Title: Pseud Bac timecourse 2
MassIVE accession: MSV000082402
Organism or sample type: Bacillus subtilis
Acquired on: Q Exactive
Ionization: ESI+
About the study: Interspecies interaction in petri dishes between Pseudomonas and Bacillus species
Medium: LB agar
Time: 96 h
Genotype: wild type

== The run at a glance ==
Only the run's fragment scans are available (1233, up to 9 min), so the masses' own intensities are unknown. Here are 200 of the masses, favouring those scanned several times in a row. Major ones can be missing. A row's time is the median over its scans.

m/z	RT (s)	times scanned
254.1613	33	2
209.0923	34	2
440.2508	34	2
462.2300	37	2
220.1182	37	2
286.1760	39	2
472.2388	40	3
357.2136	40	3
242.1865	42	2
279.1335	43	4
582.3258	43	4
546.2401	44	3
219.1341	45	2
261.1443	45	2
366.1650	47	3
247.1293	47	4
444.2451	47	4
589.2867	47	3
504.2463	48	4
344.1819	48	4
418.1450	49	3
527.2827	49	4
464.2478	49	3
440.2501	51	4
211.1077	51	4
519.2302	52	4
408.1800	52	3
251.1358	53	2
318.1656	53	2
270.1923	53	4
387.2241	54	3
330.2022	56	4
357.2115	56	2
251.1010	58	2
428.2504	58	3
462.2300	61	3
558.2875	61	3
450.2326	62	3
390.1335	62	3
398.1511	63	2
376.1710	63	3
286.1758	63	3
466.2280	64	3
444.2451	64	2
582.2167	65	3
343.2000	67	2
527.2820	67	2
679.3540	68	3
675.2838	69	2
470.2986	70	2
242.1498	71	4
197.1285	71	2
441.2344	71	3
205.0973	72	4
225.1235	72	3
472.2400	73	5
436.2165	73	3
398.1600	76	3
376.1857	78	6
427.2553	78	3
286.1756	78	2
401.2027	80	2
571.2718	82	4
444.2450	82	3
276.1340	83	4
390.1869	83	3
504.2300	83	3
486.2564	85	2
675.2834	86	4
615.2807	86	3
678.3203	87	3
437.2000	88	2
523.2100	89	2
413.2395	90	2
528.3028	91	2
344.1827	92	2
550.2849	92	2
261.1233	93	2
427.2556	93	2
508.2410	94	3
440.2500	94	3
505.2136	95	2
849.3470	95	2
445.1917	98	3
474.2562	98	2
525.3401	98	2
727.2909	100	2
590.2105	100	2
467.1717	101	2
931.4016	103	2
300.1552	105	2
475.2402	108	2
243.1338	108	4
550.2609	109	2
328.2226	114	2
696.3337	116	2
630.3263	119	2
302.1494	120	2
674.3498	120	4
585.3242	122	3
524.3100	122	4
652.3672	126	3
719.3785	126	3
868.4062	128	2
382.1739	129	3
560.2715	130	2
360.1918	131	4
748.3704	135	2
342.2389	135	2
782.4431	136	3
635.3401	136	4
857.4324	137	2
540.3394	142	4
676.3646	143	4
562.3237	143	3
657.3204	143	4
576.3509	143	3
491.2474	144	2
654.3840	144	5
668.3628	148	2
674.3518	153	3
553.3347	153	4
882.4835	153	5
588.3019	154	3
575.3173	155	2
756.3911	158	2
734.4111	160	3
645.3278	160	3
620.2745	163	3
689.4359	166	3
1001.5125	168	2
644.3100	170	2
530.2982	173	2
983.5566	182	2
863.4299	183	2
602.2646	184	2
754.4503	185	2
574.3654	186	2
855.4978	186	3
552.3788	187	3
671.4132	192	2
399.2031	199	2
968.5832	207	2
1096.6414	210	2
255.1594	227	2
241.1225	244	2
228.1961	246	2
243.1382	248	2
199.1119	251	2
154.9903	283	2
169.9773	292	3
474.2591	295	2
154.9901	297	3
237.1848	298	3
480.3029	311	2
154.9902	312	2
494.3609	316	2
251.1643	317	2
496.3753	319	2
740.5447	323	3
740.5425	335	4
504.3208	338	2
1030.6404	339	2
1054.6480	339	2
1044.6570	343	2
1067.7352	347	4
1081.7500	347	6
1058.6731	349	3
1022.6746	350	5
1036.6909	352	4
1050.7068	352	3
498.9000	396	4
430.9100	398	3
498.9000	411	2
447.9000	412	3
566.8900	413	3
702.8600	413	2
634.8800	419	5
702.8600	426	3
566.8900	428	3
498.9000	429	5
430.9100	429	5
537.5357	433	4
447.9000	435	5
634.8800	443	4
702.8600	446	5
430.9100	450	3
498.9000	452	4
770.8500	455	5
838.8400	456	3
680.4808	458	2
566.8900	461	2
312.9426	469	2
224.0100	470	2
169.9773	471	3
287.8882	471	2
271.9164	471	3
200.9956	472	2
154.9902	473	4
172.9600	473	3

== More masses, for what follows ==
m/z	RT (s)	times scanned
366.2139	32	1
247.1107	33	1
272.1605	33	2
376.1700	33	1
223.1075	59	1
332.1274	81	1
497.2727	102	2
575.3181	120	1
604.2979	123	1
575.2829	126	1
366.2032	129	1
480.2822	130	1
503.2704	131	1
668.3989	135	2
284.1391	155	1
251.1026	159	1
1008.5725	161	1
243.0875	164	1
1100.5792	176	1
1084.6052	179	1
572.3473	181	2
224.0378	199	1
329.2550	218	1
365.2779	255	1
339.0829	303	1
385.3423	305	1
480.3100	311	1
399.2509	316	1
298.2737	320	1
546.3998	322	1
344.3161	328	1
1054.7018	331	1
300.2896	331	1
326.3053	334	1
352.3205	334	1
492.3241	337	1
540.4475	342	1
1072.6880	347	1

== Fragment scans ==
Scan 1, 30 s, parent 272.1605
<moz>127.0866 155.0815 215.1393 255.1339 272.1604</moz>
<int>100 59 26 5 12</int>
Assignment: Likely Gly-Pro-Val, CC(C)C(NC(=O)C1CCCN1C(=O)CN)C(=O)O or a close isomer (C12H21N3O4, [M+H]+). Class: Polypeptides.
Peak assignments:
  127.0866 C6H11N2O+
  155.0815 C7H11N2O2+
  215.1393 C10H19N2O3+ loss of C2H3NO
  255.1339 C12H19N2O4+ loss of NH3
  272.1604 precursor

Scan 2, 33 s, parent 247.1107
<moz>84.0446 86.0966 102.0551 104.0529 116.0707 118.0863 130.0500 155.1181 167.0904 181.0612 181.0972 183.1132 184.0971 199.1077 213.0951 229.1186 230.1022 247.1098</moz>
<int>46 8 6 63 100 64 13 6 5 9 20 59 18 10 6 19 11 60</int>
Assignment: Tentatively Methionylproline, CSCCC(N)C(=O)N1CCCC1C(=O)O or a related isomer (C10H18N2O3S, [M+H]+). Class: Carboxylic acids and derivatives.
Peak assignments:
  84.0446 C4H6NO+
  86.0966 C5H12N+
  102.0551 C4H8NO2+
  104.0529 C4H10NS+
  116.0707 C5H10NO2+
  118.0863 C5H12NO2+
  130.0500 C5H8NO3+
  155.1181 C8H15N2O+ loss of C2H4O2S
  181.0972 C9H13N2O2+
  183.1132 C9H15N2O2+ loss of CH4OS
  184.0971 C9H14NO3+ loss of CH5NS
  199.1077 C9H15N2O3+ loss of CH4S
  247.1098 precursor

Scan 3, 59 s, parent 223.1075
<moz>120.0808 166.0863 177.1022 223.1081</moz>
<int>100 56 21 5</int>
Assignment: Glycyl-L-phenylalanine, C11H14N2O3, [M+H]+, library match (level 2). SMILES NCC(=O)NC(Cc1ccccc1)C(=O)O. Belongs to Carboxylic acids and derivatives.
Peak assignments:
  120.0808 C8H10N+ phenylalanine immonium
  166.0863 C9H12NO2+ (*NC(Cc1ccccc1)C(=O)O)
  177.1022 C10H13N2O+ loss of CH2O2
  223.1081 precursor

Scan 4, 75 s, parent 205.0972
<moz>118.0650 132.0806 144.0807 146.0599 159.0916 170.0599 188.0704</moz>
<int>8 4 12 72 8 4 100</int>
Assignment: C11H12N2O2, seen as [M+H]+. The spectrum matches Tryptophan, NC(Cc1c[nH]c2ccccc12)C(=O)O (MSI level 2). The isomer O=C(O)CNCc1c[nH]c2ccccc12 fits about as well. (Organoheterocyclic compounds / Indoles and derivatives).
Peak assignments:
  118.0650 C8H8N+ loss of C3H5NO2
  132.0806 C9H10N+ loss of C2H3NO2
  144.0807 C10H10N+ loss of CH3NO2
  146.0599 C9H8NO+ loss of C2H5NO
  159.0916 C10H11N2+ loss of CH2O2
  170.0599 C11H8NO+ loss of H2O + NH3
  188.0704 C11H10NO2+ loss of NH3

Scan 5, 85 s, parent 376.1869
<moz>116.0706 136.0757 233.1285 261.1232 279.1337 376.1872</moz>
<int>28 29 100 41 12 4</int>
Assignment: Likely Pro-Tyr-Pro, O=C(NC(Cc1ccc(O)cc1)C(=O)N1CCCC1C(=O)O)C1CCCN1 or a close isomer (C19H25N3O5, [M+H]+).
Peak assignments:
  116.0706 C5H10NO2+
  136.0757 C8H10NO+
  233.1285 C13H17N2O2+
  261.1232 C14H17N2O3+
  279.1337 C14H19N2O4+ loss of C5H7NO
  376.1872 precursor

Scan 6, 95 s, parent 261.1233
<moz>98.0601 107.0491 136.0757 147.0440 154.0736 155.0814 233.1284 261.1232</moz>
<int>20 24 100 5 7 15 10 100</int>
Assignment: Neutral formula C14H16N2O3 ([M+H]+); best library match cyclo(tyrosyl-prolyl), SMILES O=C1C(Cc2ccc(O)cc2)N=C(O)C2CCCN12. Belongs to Carboxylic acids and derivatives.
Peak assignments:
  98.0601 C5H8NO+
  107.0491 C7H7O+ hydroxybenzyl
  136.0757 C8H10NO+ tyrosine immonium
  147.0440 C9H7O2+
  155.0814 C7H11N2O2+ (*C1N=C(O)C2CCCN2C1=O)
  233.1284 C13H17N2O2+ loss of CO
  261.1232 precursor

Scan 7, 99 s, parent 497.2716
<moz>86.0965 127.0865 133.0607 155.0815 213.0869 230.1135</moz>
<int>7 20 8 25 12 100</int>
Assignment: Tentatively CCC(C)C(NC(=O)C1CCCN1C(=O)CN)C(=O)N1CCCC1C(=O)NC(CC(N)=O)C(=O)O or a related isomer (C22H36N6O7, [M+H]+). Class: Polypeptides.
Peak assignments:
  86.0965 C5H12N+
  127.0865 C6H11N2O+
  133.0607 C4H9N2O3+
  155.0815 C7H11N2O2+
  213.0869 C9H13N2O4+
  230.1135 C9H16N3O4+

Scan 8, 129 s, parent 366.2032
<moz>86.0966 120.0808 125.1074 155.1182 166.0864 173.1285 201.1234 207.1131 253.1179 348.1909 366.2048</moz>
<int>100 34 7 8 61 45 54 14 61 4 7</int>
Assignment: Tentatively Leu-Ser-Phe, CC(C)CC(N)C(=O)NC(CO)C(=O)NC(Cc1ccccc1)C(=O)O or a related isomer (C18H27N3O5, [M+H]+). Class: Polypeptides.
Structure candidates for C18H27N3O5 [M+H]+, most likely first:
  Leu-Ser-Phe, CC(C)CC(N)C(=O)NC(CO)C(=O)NC(Cc1ccccc1)C(=O)O 0.32
  Ile-Ser-Phe, CCC(C)C(N)C(=O)NC(CO)C(=O)NC(Cc1ccccc1)C(=O)O 0.10
  not listed 0.58
Peak assignments:
  86.0966 C5H12N+
  120.0808 C8H10N+
  125.1074 C7H13N2+
  155.1182 C8H15N2O+
  166.0864 C9H12NO2+
  173.1285 C8H17N2O2+
  201.1234 C9H17N2O3+
  207.1131 C11H15N2O2+
  253.1179 C12H17N2O4+
  348.1909 C18H26N3O4+ loss of H2O
  366.2048 precursor

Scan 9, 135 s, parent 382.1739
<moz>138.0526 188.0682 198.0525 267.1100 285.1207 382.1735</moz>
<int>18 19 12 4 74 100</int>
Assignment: Likely Pro-Phe-Pro, O=C(NC(Cc1ccccc1)C(=O)N1CCCC1C(=O)O)C1CCCN1 or a close isomer (C19H25N3O4, [M+Na]+). Class: Polypeptides.
Peak assignments:
  138.0526 C5H9NNaO2+
  188.0682 C9H11NNaO2+
  198.0525 C10H9NNaO2+
  267.1100 C14H16N2NaO2+
  285.1207 C14H18N2NaO3+ loss of C5H7NO
  382.1735 precursor

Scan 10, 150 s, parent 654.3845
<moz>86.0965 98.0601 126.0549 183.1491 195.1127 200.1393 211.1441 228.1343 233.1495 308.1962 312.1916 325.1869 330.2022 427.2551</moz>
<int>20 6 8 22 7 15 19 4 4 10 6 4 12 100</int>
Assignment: Tentatively CCC(C)C(NC(=O)C(N)CC(N)=O)C(=O)N1CCCC1C(=O)N1CCCC1C(=O)NC(CC(C)C)C(=O)NC(C(=O)O)C(C)O or a related isomer (C30H51N7O9, [M+H]+). Class: Polypeptides.
Peak assignments:
  86.0965 C5H12N+
  98.0601 C5H8NO+
  126.0549 C6H8NO2+
  183.1491 C10H19N2O+
  195.1127 C10H15N2O2+
  200.1393 C9H18N3O2+
  211.1441 C11H19N2O2+
  228.1343 C10H18N3O3+
  233.1495 C10H21N2O4+
  308.1962 C16H26N3O3+
  312.1916 C15H26N3O4+
  330.2022 C15H28N3O5+
  427.2551 C20H35N4O6+

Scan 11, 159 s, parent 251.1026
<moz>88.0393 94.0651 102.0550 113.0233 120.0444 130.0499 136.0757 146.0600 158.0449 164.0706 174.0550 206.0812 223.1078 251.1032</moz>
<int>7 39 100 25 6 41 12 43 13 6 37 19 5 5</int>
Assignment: Tentatively methyl 4-(2-aminophenyl)-2-formamido-4-oxobutanoate, COC(=O)C(CC(=O)c1ccccc1N)NC=O or a related isomer (C12H14N2O4, [M+H]+). Class: Carboxylic acids and derivatives.
Structure candidates for C12H14N2O4 [M+H]+, most likely first:
  methyl 4-(2-aminophenyl)-2-formamido-4-oxobutanoate, COC(=O)C(CC(=O)c1ccccc1N)NC=O 0.34
  not listed 0.66
Peak assignments:
  88.0393 C3H6NO2+
  94.0651 C6H8N+
  102.0550 C4H8NO2+
  113.0233 C5H5O3+
  120.0444 C7H6NO+
  130.0499 C5H8NO3+
  136.0757 C8H10NO+
  146.0600 C9H8NO+
  158.0449 C6H8NO4+ loss of C6H7N
  164.0706 C9H10NO2+ loss of C3H5NO2
  174.0550 C10H8NO2+ loss of C2H7NO2
  206.0812 C11H12NO3+ loss of CH3NO
  223.1078 C11H15N2O3+ loss of CO
  251.1032 precursor

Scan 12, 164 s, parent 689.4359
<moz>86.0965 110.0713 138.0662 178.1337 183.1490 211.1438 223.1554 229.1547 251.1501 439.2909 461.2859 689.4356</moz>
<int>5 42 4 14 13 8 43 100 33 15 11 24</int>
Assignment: Tentatively CC(C)CC(NC(=O)C1CCCN1C(=O)C(CC(C)C)NC(=O)C1CCCN1C(=O)C(CC(C)C)NC(=O)C(N)Cc1cnc[nH]1)C(=O)O or a related isomer (C34H56N8O7, [M+H]+).
Structure candidates for C34H56N8O7 [M+H]+, most likely first:
  CC(C)CC(NC(=O)C1CCCN1C(=O)C(CC(C)C)NC(=O)C1CCCN1C(=O)C(CC(C)C)NC(=O)C(N)Cc1cnc[nH]1)C(=O)O 0.31
  CC(C)CC(N)C(=O)NC(Cc1cnc[nH]1)C(=O)NC(CC(C)C)C(=O)N1CCCC1C(=O)NC(CC(C)C)C(=O)N1CCCC1C(=O)O 0.04
  not listed 0.65
Peak assignments:
  86.0965 C5H12N+
  110.0713 C5H8N3+
  138.0662 C6H8N3O+
  178.1337 C10H16N3+
  183.1490 C10H19N2O+
  211.1438 C11H19N2O2+
  223.1554 C11H19N4O+
  229.1547 C11H21N2O3+
  439.2909 C22H39N4O5+
  461.2859 C23H37N6O4+
  689.4356 precursor

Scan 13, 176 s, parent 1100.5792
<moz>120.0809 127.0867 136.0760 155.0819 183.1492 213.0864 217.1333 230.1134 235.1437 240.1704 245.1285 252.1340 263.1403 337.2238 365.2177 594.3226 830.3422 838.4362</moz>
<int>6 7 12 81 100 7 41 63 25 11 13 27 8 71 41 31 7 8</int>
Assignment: Tentatively CCC(C)C(NC(=O)C1CCCN1C(=O)CNC(=O)C1CCCN1C(=O)C(Cc1ccccc1)NC(=O)C1CCCN1C(=O)C(Cc1ccc(O)cc1)NC(=O)C(N)C(C)C)C(=O)N1CCCC1C(=O)NC(CC(N)=O)C(=O)O or a related isomer (C55H77N11O13, [M+H]+). Class: Carboxylic acids and derivatives.
Structure candidates for C55H77N11O13 [M+H]+, most likely first:
  CCC(C)C(NC(=O)C1CCCN1C(=O)CNC(=O)C1CCCN1C(=O)C(Cc1ccccc1)NC(=O)C1CCCN1C(=O)C(Cc1ccc(O)cc1)NC(=O)C(N)C(C)C)C(=O)N1CCCC1C(=O)NC(CC(N)=O)C(=O)O 0.20
  not listed 0.80
Peak assignments:
  120.0809 C8H10N+
  127.0867 C6H11N2O+
  136.0760 C8H10NO+
  155.0819 C7H11N2O2+
  183.1492 C10H19N2O+
  213.0864 C9H13N2O4+
  217.1333 C13H17N2O+
  230.1134 C9H16N3O4+
  235.1437 C13H19N2O2+
  240.1704 C12H22N3O2+
  245.1285 C14H17N2O2+
  252.1340 C12H18N3O3+
  263.1403 C14H19N2O3+
  830.3422 C35H48N11O13+

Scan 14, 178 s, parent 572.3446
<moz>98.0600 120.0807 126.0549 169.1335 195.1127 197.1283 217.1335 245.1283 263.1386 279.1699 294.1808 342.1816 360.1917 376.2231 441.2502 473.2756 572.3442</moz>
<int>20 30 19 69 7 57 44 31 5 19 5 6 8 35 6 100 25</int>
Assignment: Tentatively CC(C)CC(NC(=O)C(Cc1ccccc1)NC(=O)C1CCCN1C(=O)C1CCCN1C(=O)C(N)C(C)C)C(=O)O or a related isomer (C30H45N5O6, [M+H]+). Class: Polypeptides.
Peak assignments:
  98.0600 C5H8NO+
  120.0807 C8H10N+
  126.0549 C6H8NO2+
  169.1335 C9H17N2O+
  195.1127 C10H15N2O2+
  197.1283 C10H17N2O2+
  217.1335 C13H17N2O+
  245.1283 C14H17N2O2+
  263.1386 C14H19N2O3+
  279.1699 C15H23N2O3+
  294.1808 C15H24N3O3+
  342.1816 C19H24N3O3+
  360.1917 C19H26N3O4+
  376.2231 C20H30N3O4+
  441.2502 C24H33N4O4+
  473.2756 C25H37N4O5+ loss of C5H9NO
  572.3442 precursor

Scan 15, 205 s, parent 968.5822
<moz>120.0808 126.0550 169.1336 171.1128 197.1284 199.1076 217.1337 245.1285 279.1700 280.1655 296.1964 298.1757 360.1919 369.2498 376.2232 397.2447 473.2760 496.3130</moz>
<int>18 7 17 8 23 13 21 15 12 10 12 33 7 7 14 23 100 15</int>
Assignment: Tentatively CC(C)CC(NC(=O)C(Cc1ccccc1)NC(=O)C1CCCN1C(=O)C1CCCN1C(=O)C(NC(=O)C(NC(=O)C(NC(=O)C1CCCN1C(=O)C(N)C(C)O)C(C)C)C(C)C)C(C)C)C(=O)O or a related isomer (C49H77N9O11, [M+H]+). Class: Polypeptides.
Structure candidates for C49H77N9O11 [M+H]+, most likely first:
  CC(C)CC(NC(=O)C(Cc1ccccc1)NC(=O)C1CCCN1C(=O)C1CCCN1C(=O)C(NC(=O)C(NC(=O)C(NC(=O)C1CCCN1C(=O)C(N)C(C)O)C(C)C)C(C)C)C(C)C)C(=O)O 0.29
  not listed 0.71
Peak assignments:
  120.0808 C8H10N+
  126.0550 C6H8NO2+
  169.1336 C9H17N2O+
  171.1128 C8H15N2O2+
  197.1284 C10H17N2O2+
  199.1076 C9H15N2O3+
  217.1337 C13H17N2O+
  245.1285 C14H17N2O2+
  279.1700 C15H23N2O3+
  280.1655 C14H22N3O3+
  296.1964 C15H26N3O3+
  298.1757 C14H24N3O4+

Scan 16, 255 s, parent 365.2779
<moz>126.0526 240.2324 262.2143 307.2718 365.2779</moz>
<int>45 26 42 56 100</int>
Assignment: [M+Na]+ of C19H38N2O3: Lauramidopropyl betaine, CCCCCCCCCCCC(=O)NCCC[N+](C)(C)CC(=O)[O-], or an isomer much like it. Class: Carboxylic acids and derivatives.
Peak assignments:
  126.0526 C4H9NNaO2+
  240.2324 C15H30NO+
  262.2143 C15H29NNaO+
  307.2718 C17H36N2NaO+ loss of C2H2O2
  365.2779 precursor

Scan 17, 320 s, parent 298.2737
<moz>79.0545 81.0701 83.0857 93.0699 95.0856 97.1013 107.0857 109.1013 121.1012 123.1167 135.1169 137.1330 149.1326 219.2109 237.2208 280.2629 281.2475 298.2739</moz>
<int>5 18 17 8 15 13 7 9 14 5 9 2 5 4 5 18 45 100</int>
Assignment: Tentatively the lipid NAE 16:1 (C18H35NO2, [M+H]+).
Peak assignments:
  79.0545 C6H7+
  81.0701 C6H9+
  83.0857 C6H11+
  93.0699 C7H9+
  95.0856 C7H11+
  97.1013 C7H13+
  107.0857 C8H11+
  109.1013 C8H13+
  121.1012 C9H13+
  123.1167 C9H15+
  135.1169 C10H15+
  137.1330 C10H17+
  149.1326 C11H17+
  219.2109 C16H27+
  237.2208 C16H29O+ loss of C2H7NO
  280.2629 C18H34NO+ loss of H2O
  281.2475 C18H33O2+ loss of NH3
  298.2739 precursor

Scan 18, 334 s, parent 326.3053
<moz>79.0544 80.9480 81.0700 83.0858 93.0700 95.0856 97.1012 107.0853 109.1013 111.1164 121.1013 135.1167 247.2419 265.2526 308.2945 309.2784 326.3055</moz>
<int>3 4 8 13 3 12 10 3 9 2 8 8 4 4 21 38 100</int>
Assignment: Tentatively the lipid NAE 18:1 (C20H39NO2, [M+H]+).
Peak assignments:
  79.0544 C6H7+
  81.0700 C6H9+
  83.0858 C6H11+
  93.0700 C7H9+
  95.0856 C7H11+
  97.1012 C7H13+
  107.0853 C8H11+
  109.1013 C8H13+
  111.1164 C8H15+
  121.1013 C9H13+
  135.1167 C10H15+
  247.2419 C18H31+
  265.2526 C18H33O+ loss of C2H7NO
  308.2945 C20H38NO+ loss of H2O
  309.2784 C20H37O2+ loss of NH3
  326.3055 precursor

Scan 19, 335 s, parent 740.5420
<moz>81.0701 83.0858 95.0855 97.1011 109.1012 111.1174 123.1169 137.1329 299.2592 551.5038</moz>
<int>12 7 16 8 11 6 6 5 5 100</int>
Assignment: Lipid: PG 32:0 (C38H75O10P, [M+NH4]+). Only the total of carbons and double bonds is known.
Peak assignments:
  81.0701 C6H9+
  83.0858 C6H11+
  95.0855 C7H11+
  97.1011 C7H13+
  109.1012 C8H13+
  111.1174 C8H15+
  123.1169 C9H15+
  137.1329 C10H17+
  299.2592 C18H35O3+
  551.5038 C35H67O4+

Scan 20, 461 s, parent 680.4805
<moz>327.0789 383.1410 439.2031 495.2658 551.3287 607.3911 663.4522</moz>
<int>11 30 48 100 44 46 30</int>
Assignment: [M+NH4]+ of C42H63O4P, probably Tris(2,4-di-tert-butylphenyl)phosphate, CC(C)(C)c1ccc(OP(=O)(Oc2ccc(C(C)(C)C)cc2C(C)(C)C)Oc2ccc(C(C)(C)C)cc2C(C)(C)C)c(C(C)(C)C)c1. Class: Organic phosphoric acids and derivatives.
Structure candidates for C42H63O4P [M+NH4]+, most likely first:
  Tris(2,4-di-tert-butylphenyl)phosphate, CC(C)(C)c1ccc(OP(=O)(Oc2ccc(C(C)(C)C)cc2C(C)(C)C)Oc2ccc(C(C)(C)C)cc2C(C)(C)C)c(C(C)(C)C)c1 0.84
  not listed 0.16
Peak assignments:
  327.0789 C18H16O4P+
  383.1410 C22H24O4P+
  439.2031 C26H32O4P+
  495.2658 C30H40O4P+
  551.3287 C34H48O4P+
  607.3911 C38H56O4P+ loss of C4H11N
  663.4522 C42H64O4P+ loss of NH3

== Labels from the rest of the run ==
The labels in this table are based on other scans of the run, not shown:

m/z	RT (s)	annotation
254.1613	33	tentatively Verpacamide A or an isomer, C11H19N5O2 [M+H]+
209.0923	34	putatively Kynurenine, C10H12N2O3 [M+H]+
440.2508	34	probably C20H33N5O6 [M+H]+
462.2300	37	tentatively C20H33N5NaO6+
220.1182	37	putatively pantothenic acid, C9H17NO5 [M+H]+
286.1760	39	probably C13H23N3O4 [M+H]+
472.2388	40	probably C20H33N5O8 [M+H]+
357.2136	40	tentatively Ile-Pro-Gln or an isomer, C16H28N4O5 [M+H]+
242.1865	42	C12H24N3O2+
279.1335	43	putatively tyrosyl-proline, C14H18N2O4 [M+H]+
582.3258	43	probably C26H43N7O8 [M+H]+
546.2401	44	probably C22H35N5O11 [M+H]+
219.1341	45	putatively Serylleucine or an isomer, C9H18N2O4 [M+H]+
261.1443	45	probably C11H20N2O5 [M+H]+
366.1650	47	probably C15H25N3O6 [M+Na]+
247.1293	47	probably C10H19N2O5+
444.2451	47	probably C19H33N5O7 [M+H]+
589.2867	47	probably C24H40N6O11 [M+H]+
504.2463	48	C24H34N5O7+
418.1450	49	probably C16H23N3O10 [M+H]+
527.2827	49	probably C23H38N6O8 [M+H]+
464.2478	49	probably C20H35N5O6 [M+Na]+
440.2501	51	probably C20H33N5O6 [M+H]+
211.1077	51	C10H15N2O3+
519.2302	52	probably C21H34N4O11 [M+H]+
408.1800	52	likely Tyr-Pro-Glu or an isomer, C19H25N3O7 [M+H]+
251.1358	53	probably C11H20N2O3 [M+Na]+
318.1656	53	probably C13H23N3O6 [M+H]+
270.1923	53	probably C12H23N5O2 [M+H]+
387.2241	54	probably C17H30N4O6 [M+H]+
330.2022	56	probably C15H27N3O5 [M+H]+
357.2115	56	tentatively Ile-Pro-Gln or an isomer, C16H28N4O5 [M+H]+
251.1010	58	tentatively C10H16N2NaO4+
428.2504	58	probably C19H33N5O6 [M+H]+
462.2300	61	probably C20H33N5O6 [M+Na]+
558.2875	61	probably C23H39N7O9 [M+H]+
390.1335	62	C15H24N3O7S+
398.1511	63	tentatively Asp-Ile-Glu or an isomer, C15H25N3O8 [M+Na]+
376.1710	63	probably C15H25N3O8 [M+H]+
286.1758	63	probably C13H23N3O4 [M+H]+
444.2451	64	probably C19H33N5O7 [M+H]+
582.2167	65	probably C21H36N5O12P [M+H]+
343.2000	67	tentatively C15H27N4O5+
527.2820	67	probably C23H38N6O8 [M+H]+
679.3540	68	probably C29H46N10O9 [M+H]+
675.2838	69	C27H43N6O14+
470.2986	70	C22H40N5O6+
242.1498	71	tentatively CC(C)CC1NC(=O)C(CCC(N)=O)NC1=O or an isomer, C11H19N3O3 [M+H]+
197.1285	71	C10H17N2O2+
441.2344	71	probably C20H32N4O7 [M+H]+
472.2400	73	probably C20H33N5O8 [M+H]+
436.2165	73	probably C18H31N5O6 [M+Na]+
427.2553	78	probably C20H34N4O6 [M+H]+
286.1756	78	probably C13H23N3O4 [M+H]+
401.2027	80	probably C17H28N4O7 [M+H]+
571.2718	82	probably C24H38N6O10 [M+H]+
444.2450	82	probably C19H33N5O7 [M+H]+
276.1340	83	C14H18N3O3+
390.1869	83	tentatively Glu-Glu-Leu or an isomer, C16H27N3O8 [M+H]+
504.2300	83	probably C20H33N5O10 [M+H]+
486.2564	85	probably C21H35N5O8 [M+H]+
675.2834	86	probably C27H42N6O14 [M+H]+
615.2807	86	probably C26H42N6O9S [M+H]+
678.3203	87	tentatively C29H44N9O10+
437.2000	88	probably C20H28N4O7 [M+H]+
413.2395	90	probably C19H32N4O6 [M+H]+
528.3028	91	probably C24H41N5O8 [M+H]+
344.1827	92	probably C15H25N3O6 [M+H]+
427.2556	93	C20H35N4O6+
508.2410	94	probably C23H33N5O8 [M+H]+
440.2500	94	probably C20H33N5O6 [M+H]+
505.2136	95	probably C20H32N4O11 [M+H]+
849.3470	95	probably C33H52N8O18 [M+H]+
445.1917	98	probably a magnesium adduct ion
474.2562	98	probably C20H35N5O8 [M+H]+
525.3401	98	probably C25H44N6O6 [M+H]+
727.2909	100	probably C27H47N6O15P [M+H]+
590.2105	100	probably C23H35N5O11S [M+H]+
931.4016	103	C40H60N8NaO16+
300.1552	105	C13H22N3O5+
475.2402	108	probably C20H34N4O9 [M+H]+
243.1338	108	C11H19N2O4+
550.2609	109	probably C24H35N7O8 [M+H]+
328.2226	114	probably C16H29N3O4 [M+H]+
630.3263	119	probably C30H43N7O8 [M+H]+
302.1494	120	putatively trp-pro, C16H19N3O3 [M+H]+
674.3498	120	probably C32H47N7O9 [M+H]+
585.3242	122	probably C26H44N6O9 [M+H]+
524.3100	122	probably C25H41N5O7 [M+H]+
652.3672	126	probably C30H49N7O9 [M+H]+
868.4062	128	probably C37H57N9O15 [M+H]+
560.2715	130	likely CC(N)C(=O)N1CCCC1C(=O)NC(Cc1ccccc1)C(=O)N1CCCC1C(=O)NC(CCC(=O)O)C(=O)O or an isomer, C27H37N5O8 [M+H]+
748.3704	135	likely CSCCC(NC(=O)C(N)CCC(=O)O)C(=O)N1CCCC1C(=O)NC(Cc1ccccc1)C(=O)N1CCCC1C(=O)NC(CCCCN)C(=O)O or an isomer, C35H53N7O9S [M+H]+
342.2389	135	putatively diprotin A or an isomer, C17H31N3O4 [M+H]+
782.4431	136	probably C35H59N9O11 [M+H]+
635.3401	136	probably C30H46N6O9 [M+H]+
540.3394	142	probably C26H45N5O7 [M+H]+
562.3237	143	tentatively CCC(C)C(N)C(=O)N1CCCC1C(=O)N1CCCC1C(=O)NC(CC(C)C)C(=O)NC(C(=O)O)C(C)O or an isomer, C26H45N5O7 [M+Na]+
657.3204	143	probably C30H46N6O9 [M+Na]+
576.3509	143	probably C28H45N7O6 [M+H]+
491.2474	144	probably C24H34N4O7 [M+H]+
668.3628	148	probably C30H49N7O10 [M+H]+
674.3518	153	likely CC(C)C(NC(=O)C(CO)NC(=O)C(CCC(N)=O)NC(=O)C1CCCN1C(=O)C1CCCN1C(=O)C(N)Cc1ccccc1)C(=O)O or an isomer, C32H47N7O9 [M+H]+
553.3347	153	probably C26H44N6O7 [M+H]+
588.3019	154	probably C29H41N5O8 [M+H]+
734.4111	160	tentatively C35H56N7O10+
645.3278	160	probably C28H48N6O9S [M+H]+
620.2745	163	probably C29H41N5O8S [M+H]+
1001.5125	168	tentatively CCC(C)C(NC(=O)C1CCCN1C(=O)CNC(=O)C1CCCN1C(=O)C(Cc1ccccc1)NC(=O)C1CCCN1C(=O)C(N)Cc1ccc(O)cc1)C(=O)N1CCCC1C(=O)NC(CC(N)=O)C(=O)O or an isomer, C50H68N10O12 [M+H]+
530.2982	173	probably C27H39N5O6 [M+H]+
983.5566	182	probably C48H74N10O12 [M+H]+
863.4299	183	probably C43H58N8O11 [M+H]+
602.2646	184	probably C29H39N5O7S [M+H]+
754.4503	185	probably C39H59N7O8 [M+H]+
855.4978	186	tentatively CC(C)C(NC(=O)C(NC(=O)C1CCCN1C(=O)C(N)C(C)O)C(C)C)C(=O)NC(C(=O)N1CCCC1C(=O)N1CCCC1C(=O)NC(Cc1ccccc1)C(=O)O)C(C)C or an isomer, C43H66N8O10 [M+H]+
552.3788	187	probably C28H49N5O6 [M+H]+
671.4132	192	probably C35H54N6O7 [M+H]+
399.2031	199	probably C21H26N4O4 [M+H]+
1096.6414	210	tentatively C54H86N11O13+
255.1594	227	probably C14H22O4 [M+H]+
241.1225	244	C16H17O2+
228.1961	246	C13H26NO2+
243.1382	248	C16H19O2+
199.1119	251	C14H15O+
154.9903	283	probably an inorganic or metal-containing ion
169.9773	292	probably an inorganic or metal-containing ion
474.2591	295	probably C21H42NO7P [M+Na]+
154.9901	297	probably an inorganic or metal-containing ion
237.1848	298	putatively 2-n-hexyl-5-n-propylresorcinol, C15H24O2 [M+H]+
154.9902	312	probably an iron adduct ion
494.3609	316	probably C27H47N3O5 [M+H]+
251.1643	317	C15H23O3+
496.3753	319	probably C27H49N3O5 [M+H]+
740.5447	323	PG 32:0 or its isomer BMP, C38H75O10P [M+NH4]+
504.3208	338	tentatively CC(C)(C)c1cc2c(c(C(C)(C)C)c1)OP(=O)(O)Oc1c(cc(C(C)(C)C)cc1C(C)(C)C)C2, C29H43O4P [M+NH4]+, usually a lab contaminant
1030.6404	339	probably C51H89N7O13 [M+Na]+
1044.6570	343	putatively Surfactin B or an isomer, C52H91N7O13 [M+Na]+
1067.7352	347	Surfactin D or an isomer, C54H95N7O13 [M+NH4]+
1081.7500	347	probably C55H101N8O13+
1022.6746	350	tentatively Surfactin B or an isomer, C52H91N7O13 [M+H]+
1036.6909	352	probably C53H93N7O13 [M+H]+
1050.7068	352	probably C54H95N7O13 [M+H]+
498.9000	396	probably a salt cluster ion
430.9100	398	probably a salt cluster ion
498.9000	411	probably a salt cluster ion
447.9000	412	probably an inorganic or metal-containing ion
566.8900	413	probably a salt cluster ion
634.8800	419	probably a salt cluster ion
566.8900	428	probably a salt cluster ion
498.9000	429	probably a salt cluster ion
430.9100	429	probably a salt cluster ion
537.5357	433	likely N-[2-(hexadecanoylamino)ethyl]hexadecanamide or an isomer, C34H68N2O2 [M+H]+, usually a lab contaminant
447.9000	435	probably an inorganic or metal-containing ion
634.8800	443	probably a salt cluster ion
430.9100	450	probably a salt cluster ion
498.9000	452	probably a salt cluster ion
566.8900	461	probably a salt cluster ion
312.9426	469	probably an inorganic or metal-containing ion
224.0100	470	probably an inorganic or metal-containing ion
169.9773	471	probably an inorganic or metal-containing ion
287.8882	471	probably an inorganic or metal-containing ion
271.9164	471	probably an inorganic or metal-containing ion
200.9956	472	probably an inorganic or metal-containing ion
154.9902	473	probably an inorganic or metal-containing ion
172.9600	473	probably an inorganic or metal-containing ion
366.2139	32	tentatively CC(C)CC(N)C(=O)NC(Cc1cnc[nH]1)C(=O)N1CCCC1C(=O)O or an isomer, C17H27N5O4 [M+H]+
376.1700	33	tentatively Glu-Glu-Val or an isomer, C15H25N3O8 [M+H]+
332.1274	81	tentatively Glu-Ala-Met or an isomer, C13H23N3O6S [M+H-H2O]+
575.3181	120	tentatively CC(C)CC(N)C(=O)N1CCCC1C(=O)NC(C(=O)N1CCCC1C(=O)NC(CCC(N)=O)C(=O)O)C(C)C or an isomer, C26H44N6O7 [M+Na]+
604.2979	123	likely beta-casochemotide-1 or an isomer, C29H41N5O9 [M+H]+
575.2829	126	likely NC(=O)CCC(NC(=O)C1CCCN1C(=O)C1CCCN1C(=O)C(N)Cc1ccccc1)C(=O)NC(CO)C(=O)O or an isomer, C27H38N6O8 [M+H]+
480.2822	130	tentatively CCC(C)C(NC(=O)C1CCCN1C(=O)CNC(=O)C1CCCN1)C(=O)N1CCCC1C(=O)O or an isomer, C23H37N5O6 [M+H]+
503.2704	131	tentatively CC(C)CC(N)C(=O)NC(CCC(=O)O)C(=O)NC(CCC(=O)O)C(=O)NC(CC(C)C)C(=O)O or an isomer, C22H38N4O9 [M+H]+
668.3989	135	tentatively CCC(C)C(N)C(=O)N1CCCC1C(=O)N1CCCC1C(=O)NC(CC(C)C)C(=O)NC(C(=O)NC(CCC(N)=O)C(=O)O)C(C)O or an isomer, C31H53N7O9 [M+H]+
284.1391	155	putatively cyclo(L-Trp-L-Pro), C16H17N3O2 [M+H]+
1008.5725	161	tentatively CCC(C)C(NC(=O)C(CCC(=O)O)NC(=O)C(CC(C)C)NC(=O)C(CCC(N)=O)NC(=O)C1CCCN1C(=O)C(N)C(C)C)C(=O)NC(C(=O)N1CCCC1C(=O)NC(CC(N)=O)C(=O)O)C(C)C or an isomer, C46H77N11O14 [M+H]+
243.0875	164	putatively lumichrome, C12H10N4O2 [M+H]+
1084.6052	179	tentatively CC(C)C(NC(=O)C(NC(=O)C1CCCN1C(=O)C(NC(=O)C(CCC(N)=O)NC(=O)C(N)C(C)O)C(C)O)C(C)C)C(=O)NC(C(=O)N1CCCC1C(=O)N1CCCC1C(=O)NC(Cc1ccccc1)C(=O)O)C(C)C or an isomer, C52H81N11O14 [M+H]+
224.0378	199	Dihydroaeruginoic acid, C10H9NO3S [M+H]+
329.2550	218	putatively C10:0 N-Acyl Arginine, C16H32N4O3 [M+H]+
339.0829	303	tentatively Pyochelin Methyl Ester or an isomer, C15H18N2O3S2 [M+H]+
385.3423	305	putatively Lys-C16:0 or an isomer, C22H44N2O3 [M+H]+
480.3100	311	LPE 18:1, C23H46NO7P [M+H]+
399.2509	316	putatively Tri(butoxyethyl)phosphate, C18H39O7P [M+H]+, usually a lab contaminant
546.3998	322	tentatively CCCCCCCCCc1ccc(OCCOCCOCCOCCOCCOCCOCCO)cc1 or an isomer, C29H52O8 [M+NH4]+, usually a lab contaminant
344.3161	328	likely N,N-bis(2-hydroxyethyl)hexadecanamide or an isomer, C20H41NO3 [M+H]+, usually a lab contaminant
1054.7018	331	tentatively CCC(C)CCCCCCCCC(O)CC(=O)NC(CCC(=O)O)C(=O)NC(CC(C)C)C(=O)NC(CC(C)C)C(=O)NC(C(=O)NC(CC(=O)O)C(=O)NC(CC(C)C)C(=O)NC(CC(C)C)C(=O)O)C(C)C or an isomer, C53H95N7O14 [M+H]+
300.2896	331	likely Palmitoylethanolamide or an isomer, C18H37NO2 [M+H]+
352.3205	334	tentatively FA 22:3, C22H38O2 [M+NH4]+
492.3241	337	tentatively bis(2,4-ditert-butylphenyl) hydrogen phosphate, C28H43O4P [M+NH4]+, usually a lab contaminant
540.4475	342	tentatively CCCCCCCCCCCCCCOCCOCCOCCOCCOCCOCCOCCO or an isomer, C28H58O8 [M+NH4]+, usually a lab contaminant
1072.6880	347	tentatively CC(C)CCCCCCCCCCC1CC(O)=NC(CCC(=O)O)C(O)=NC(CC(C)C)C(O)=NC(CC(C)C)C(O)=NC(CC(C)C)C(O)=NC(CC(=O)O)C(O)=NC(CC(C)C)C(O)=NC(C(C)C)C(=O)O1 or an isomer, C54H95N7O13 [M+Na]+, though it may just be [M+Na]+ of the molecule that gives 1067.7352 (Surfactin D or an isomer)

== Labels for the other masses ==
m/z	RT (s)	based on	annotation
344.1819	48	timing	probably [M+H]+ of the molecule that gives 366.1650 (C15H25N3O6)
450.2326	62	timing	probably [M+Na]+ of the molecule that gives 428.2504 (C19H33N5O6)
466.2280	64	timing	probably [M+Na]+ of the molecule that gives 444.2451 (C19H33N5O7)
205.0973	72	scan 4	putatively Tryptophan or an isomer, C11H12N2O2 [M+H]+
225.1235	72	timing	probably [M+H-NH3]+ of the molecule that gives 242.1498 (tentatively CC(C)CC1NC(=O)C(CCC(N)=O)NC1=O or an isomer)
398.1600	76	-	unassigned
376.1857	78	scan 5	likely Pro-Tyr-Pro or an isomer, C19H25N3O5 [M+H]+
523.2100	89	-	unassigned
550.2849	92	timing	probably [M+Na]+ of the molecule that gives 528.3028 (C24H41N5O8)
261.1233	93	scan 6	putatively cyclo(tyrosyl-prolyl), C14H16N2O3 [M+H]+
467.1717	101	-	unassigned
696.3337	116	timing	probably [M+Na]+ of the molecule that gives 674.3498 (C32H47N7O9)
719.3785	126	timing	probably [2M+H]+ of the molecule that gives 382.1739 (likely Pro-Phe-Pro or an isomer)
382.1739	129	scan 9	likely Pro-Phe-Pro or an isomer, C19H25N3O4 [M+Na]+
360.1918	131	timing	probably [M+H]+ of the molecule that gives 382.1739 (likely Pro-Phe-Pro or an isomer)
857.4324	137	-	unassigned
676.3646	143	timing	probably [M+Na]+ of the molecule that gives 654.3840 (C30H51N7O9)
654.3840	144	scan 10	tentatively CCC(C)C(NC(=O)C(N)CC(N)=O)C(=O)N1CCCC1C(=O)N1CCCC1C(=O)NC(CC(C)C)C(=O)NC(C(=O)O)C(C)O or an isomer, C30H51N7O9 [M+H]+
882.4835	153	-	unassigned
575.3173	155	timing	probably [M+Na]+ of the molecule that gives 553.3347 (C26H44N6O7)
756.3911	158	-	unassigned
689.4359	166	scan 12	tentatively CC(C)CC(NC(=O)C1CCCN1C(=O)C(CC(C)C)NC(=O)C1CCCN1C(=O)C(CC(C)C)NC(=O)C(N)Cc1cnc[nH]1)C(=O)O or an isomer, C34H56N8O7 [M+H]+
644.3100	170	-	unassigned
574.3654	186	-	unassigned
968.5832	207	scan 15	tentatively CC(C)CC(NC(=O)C(Cc1ccccc1)NC(=O)C1CCCN1C(=O)C1CCCN1C(=O)C(NC(=O)C(NC(=O)C(NC(=O)C1CCCN1C(=O)C(N)C(C)O)C(C)C)C(C)C)C(C)C)C(=O)O or an isomer, C49H77N9O11 [M+H]+
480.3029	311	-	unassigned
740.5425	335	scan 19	PG 32:0 or its isomer BMP, C38H75O10P [M+NH4]+
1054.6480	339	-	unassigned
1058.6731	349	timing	probably [M+Na]+ of the molecule that gives 1036.6909 (C53H93N7O13)
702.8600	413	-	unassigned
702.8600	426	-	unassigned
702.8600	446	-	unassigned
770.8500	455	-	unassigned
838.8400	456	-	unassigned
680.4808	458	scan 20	likely Tris(2,4-di-tert-butylphenyl)phosphate, C42H63O4P [M+NH4]+, usually a lab contaminant
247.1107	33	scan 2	tentatively Methionylproline or an isomer, C10H18N2O3S [M+H]+
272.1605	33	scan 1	likely Gly-Pro-Val or an isomer, C12H21N3O4 [M+H]+
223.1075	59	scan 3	putatively Glycyl-L-phenylalanine, C11H14N2O3 [M+H]+
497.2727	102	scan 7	tentatively CCC(C)C(NC(=O)C1CCCN1C(=O)CN)C(=O)N1CCCC1C(=O)NC(CC(N)=O)C(=O)O or an isomer, C22H36N6O7 [M+H]+
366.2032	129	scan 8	tentatively Leu-Ser-Phe or an isomer, C18H27N3O5 [M+H]+
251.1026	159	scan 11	tentatively methyl 4-(2-aminophenyl)-2-formamido-4-oxobutanoate or an isomer, C12H14N2O4 [M+H]+
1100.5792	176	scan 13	tentatively CCC(C)C(NC(=O)C1CCCN1C(=O)CNC(=O)C1CCCN1C(=O)C(Cc1ccccc1)NC(=O)C1CCCN1C(=O)C(Cc1ccc(O)cc1)NC(=O)C(N)C(C)C)C(=O)N1CCCC1C(=O)NC(CC(N)=O)C(=O)O or an isomer, C55H77N11O13 [M+H]+
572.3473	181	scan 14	tentatively CC(C)CC(NC(=O)C(Cc1ccccc1)NC(=O)C1CCCN1C(=O)C1CCCN1C(=O)C(N)C(C)C)C(=O)O or an isomer, C30H45N5O6 [M+H]+
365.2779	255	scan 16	Lauramidopropyl betaine or an isomer, C19H38N2O3 [M+Na]+, usually a lab contaminant
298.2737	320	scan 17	tentatively NAE 16:1, C18H35NO2 [M+H]+
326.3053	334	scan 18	tentatively NAE 18:1, C20H39NO2 [M+H]+

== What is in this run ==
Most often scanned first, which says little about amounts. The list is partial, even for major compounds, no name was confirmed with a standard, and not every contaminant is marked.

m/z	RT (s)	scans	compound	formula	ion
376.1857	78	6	likely Pro-Tyr-Pro or an isomer	C19H25N3O5	[M+H]+
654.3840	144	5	tentatively CCC(C)C(NC(=O)C(N)CC(N)=O)C(=O)N1CCCC1C(=O)N1CCCC1C(=O)NC(CC(C)C)C(=O)NC(C(=O)O)C(C)O or an isomer	C30H51N7O9	[M+H]+
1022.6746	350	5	tentatively Surfactin B or an isomer	C52H91N7O13	[M+H]+
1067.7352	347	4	Surfactin D or an isomer	C54H95N7O13	[M+NH4]+
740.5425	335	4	PG 32:0 or its isomer BMP	C38H75O10P	[M+NH4]+
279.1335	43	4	putatively tyrosyl-proline	C14H18N2O4	[M+H]+
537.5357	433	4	likely N-[2-(hexadecanoylamino)ethyl]hexadecanamide or an isomer, usually a lab contaminant	C34H68N2O2	[M+H]+
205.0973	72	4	putatively Tryptophan or an isomer	C11H12N2O2	[M+H]+
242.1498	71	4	tentatively CC(C)CC1NC(=O)C(CCC(N)=O)NC1=O or an isomer	C11H19N3O3	[M+H]+
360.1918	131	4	likely Pro-Phe-Pro or an isomer	C19H25N3O4	probably [M+H]+
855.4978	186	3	tentatively CC(C)C(NC(=O)C(NC(=O)C1CCCN1C(=O)C(N)C(C)O)C(C)C)C(=O)NC(C(=O)N1CCCC1C(=O)N1CCCC1C(=O)NC(Cc1ccccc1)C(=O)O)C(C)C or an isomer	C43H66N8O10	[M+H]+
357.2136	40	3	tentatively Ile-Pro-Gln or an isomer	C16H28N4O5	[M+H]+
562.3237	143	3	tentatively CCC(C)C(N)C(=O)N1CCCC1C(=O)N1CCCC1C(=O)NC(CC(C)C)C(=O)NC(C(=O)O)C(C)O or an isomer	C26H45N5O7	[M+Na]+
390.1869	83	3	tentatively Glu-Glu-Leu or an isomer	C16H27N3O8	[M+H]+
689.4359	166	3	tentatively CC(C)CC(NC(=O)C1CCCN1C(=O)C(CC(C)C)NC(=O)C1CCCN1C(=O)C(CC(C)C)NC(=O)C(N)Cc1cnc[nH]1)C(=O)O or an isomer	C34H56N8O7	[M+H]+
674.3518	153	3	likely CC(C)C(NC(=O)C(CO)NC(=O)C(CCC(N)=O)NC(=O)C1CCCN1C(=O)C1CCCN1C(=O)C(N)Cc1ccccc1)C(=O)O or an isomer	C32H47N7O9	[M+H]+
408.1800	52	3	likely Tyr-Pro-Glu or an isomer	C19H25N3O7	[M+H]+
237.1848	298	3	putatively 2-n-hexyl-5-n-propylresorcinol	C15H24O2	[M+H]+
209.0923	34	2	putatively Kynurenine	C10H12N2O3	[M+H]+
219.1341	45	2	putatively Serylleucine or an isomer	C9H18N2O4	[M+H]+
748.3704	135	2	likely CSCCC(NC(=O)C(N)CCC(=O)O)C(=O)N1CCCC1C(=O)NC(Cc1ccccc1)C(=O)N1CCCC1C(=O)NC(CCCCN)C(=O)O or an isomer	C35H53N7O9S	[M+H]+
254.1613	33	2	tentatively Verpacamide A or an isomer	C11H19N5O2	[M+H]+
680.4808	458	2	likely Tris(2,4-di-tert-butylphenyl)phosphate, usually a lab contaminant	C42H63O4P	[M+NH4]+
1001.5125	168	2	tentatively CCC(C)C(NC(=O)C1CCCN1C(=O)CNC(=O)C1CCCN1C(=O)C(Cc1ccccc1)NC(=O)C1CCCN1C(=O)C(N)Cc1ccc(O)cc1)C(=O)N1CCCC1C(=O)NC(CC(N)=O)C(=O)O or an isomer	C50H68N10O12	[M+H]+
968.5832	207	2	tentatively CC(C)CC(NC(=O)C(Cc1ccccc1)NC(=O)C1CCCN1C(=O)C1CCCN1C(=O)C(NC(=O)C(NC(=O)C(NC(=O)C1CCCN1C(=O)C(N)C(C)O)C(C)C)C(C)C)C(C)C)C(=O)O or an isomer	C49H77N9O11	[M+H]+
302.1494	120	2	putatively trp-pro	C16H19N3O3	[M+H]+
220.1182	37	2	putatively pantothenic acid	C9H17NO5	[M+H]+
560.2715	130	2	likely CC(N)C(=O)N1CCCC1C(=O)NC(Cc1ccccc1)C(=O)N1CCCC1C(=O)NC(CCC(=O)O)C(=O)O or an isomer	C27H37N5O8	[M+H]+
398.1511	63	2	tentatively Asp-Ile-Glu or an isomer	C15H25N3O8	[M+Na]+
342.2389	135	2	putatively diprotin A or an isomer	C17H31N3O4	[M+H]+
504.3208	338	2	tentatively CC(C)(C)c1cc2c(c(C(C)(C)C)c1)OP(=O)(O)Oc1c(cc(C(C)(C)C)cc1C(C)(C)C)C2, usually a lab contaminant	C29H43O4P	[M+NH4]+
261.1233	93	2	putatively cyclo(tyrosyl-prolyl)	C14H16N2O3	[M+H]+
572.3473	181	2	tentatively CC(C)CC(NC(=O)C(Cc1ccccc1)NC(=O)C1CCCN1C(=O)C1CCCN1C(=O)C(N)C(C)C)C(=O)O or an isomer	C30H45N5O6	[M+H]+
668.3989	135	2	tentatively CCC(C)C(N)C(=O)N1CCCC1C(=O)N1CCCC1C(=O)NC(CC(C)C)C(=O)NC(C(=O)NC(CCC(N)=O)C(=O)O)C(C)O or an isomer	C31H53N7O9	[M+H]+
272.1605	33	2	likely Gly-Pro-Val or an isomer	C12H21N3O4	[M+H]+
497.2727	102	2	tentatively CCC(C)C(NC(=O)C1CCCN1C(=O)CN)C(=O)N1CCCC1C(=O)NC(CC(N)=O)C(=O)O or an isomer	C22H36N6O7	[M+H]+
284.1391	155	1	putatively cyclo(L-Trp-L-Pro)	C16H17N3O2	[M+H]+
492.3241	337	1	tentatively bis(2,4-ditert-butylphenyl) hydrogen phosphate, usually a lab contaminant	C28H43O4P	[M+NH4]+
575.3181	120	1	tentatively CC(C)CC(N)C(=O)N1CCCC1C(=O)NC(C(=O)N1CCCC1C(=O)NC(CCC(N)=O)C(=O)O)C(C)C or an isomer	C26H44N6O7	[M+Na]+
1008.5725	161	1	tentatively CCC(C)C(NC(=O)C(CCC(=O)O)NC(=O)C(CC(C)C)NC(=O)C(CCC(N)=O)NC(=O)C1CCCN1C(=O)C(N)C(C)C)C(=O)NC(C(=O)N1CCCC1C(=O)NC(CC(N)=O)C(=O)O)C(C)C or an isomer	C46H77N11O14	[M+H]+
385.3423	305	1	putatively Lys-C16:0 or an isomer	C22H44N2O3	[M+H]+
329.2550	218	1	putatively C10:0 N-Acyl Arginine	C16H32N4O3	[M+H]+
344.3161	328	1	likely N,N-bis(2-hydroxyethyl)hexadecanamide or an isomer, usually a lab contaminant	C20H41NO3	[M+H]+
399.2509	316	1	putatively Tri(butoxyethyl)phosphate, usually a lab contaminant	C18H39O7P	[M+H]+
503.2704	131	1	tentatively CC(C)CC(N)C(=O)NC(CCC(=O)O)C(=O)NC(CCC(=O)O)C(=O)NC(CC(C)C)C(=O)O or an isomer	C22H38N4O9	[M+H]+
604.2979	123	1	likely beta-casochemotide-1 or an isomer	C29H41N5O9	[M+H]+
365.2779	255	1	Lauramidopropyl betaine or an isomer, usually a lab contaminant	C19H38N2O3	[M+Na]+
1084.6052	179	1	tentatively CC(C)C(NC(=O)C(NC(=O)C1CCCN1C(=O)C(NC(=O)C(CCC(N)=O)NC(=O)C(N)C(C)O)C(C)O)C(C)C)C(=O)NC(C(=O)N1CCCC1C(=O)N1CCCC1C(=O)NC(Cc1ccccc1)C(=O)O)C(C)C or an isomer	C52H81N11O14	[M+H]+
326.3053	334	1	tentatively NAE 18:1	C20H39NO2	[M+H]+
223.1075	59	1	putatively Glycyl-L-phenylalanine	C11H14N2O3	[M+H]+
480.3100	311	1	LPE 18:1	C23H46NO7P	[M+H]+
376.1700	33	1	tentatively Glu-Glu-Val or an isomer	C15H25N3O8	[M+H]+
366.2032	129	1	tentatively Leu-Ser-Phe or an isomer	C18H27N3O5	[M+H]+
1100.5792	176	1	tentatively CCC(C)C(NC(=O)C1CCCN1C(=O)CNC(=O)C1CCCN1C(=O)C(Cc1ccccc1)NC(=O)C1CCCN1C(=O)C(Cc1ccc(O)cc1)NC(=O)C(N)C(C)C)C(=O)N1CCCC1C(=O)NC(CC(N)=O)C(=O)O or an isomer	C55H77N11O13	[M+H]+
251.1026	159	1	tentatively methyl 4-(2-aminophenyl)-2-formamido-4-oxobutanoate or an isomer	C12H14N2O4	[M+H]+
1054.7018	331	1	tentatively CCC(C)CCCCCCCCC(O)CC(=O)NC(CCC(=O)O)C(=O)NC(CC(C)C)C(=O)NC(CC(C)C)C(=O)NC(C(=O)NC(CC(=O)O)C(=O)NC(CC(C)C)C(=O)NC(CC(C)C)C(=O)O)C(C)C or an isomer	C53H95N7O14	[M+H]+
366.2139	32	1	tentatively CC(C)CC(N)C(=O)NC(Cc1cnc[nH]1)C(=O)N1CCCC1C(=O)O or an isomer	C17H27N5O4	[M+H]+
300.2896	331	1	likely Palmitoylethanolamide or an isomer	C18H37NO2	[M+H]+
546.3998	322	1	tentatively CCCCCCCCCc1ccc(OCCOCCOCCOCCOCCOCCOCCO)cc1 or an isomer, usually a lab contaminant	C29H52O8	[M+NH4]+
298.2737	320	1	tentatively NAE 16:1	C18H35NO2	[M+H]+
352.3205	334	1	tentatively FA 22:3	C22H38O2	[M+NH4]+
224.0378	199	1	Dihydroaeruginoic acid	C10H9NO3S	[M+H]+
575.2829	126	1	likely NC(=O)CCC(NC(=O)C1CCCN1C(=O)C1CCCN1C(=O)C(N)Cc1ccccc1)C(=O)NC(CO)C(=O)O or an isomer	C27H38N6O8	[M+H]+
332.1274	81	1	tentatively Glu-Ala-Met or an isomer	C13H23N3O6S	[M+H-H2O]+
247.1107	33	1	tentatively Methionylproline or an isomer	C10H18N2O3S	[M+H]+
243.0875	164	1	putatively lumichrome	C12H10N4O2	[M+H]+
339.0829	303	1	tentatively Pyochelin Methyl Ester or an isomer	C15H18N2O3S2	[M+H]+
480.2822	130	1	tentatively CCC(C)C(NC(=O)C1CCCN1C(=O)CNC(=O)C1CCCN1)C(=O)N1CCCC1C(=O)O or an isomer	C23H37N5O6	[M+H]+
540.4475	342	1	tentatively CCCCCCCCCCCCCCOCCOCCOCCOCCOCCOCCOCCO or an isomer, usually a lab contaminant	C28H58O8	[M+NH4]+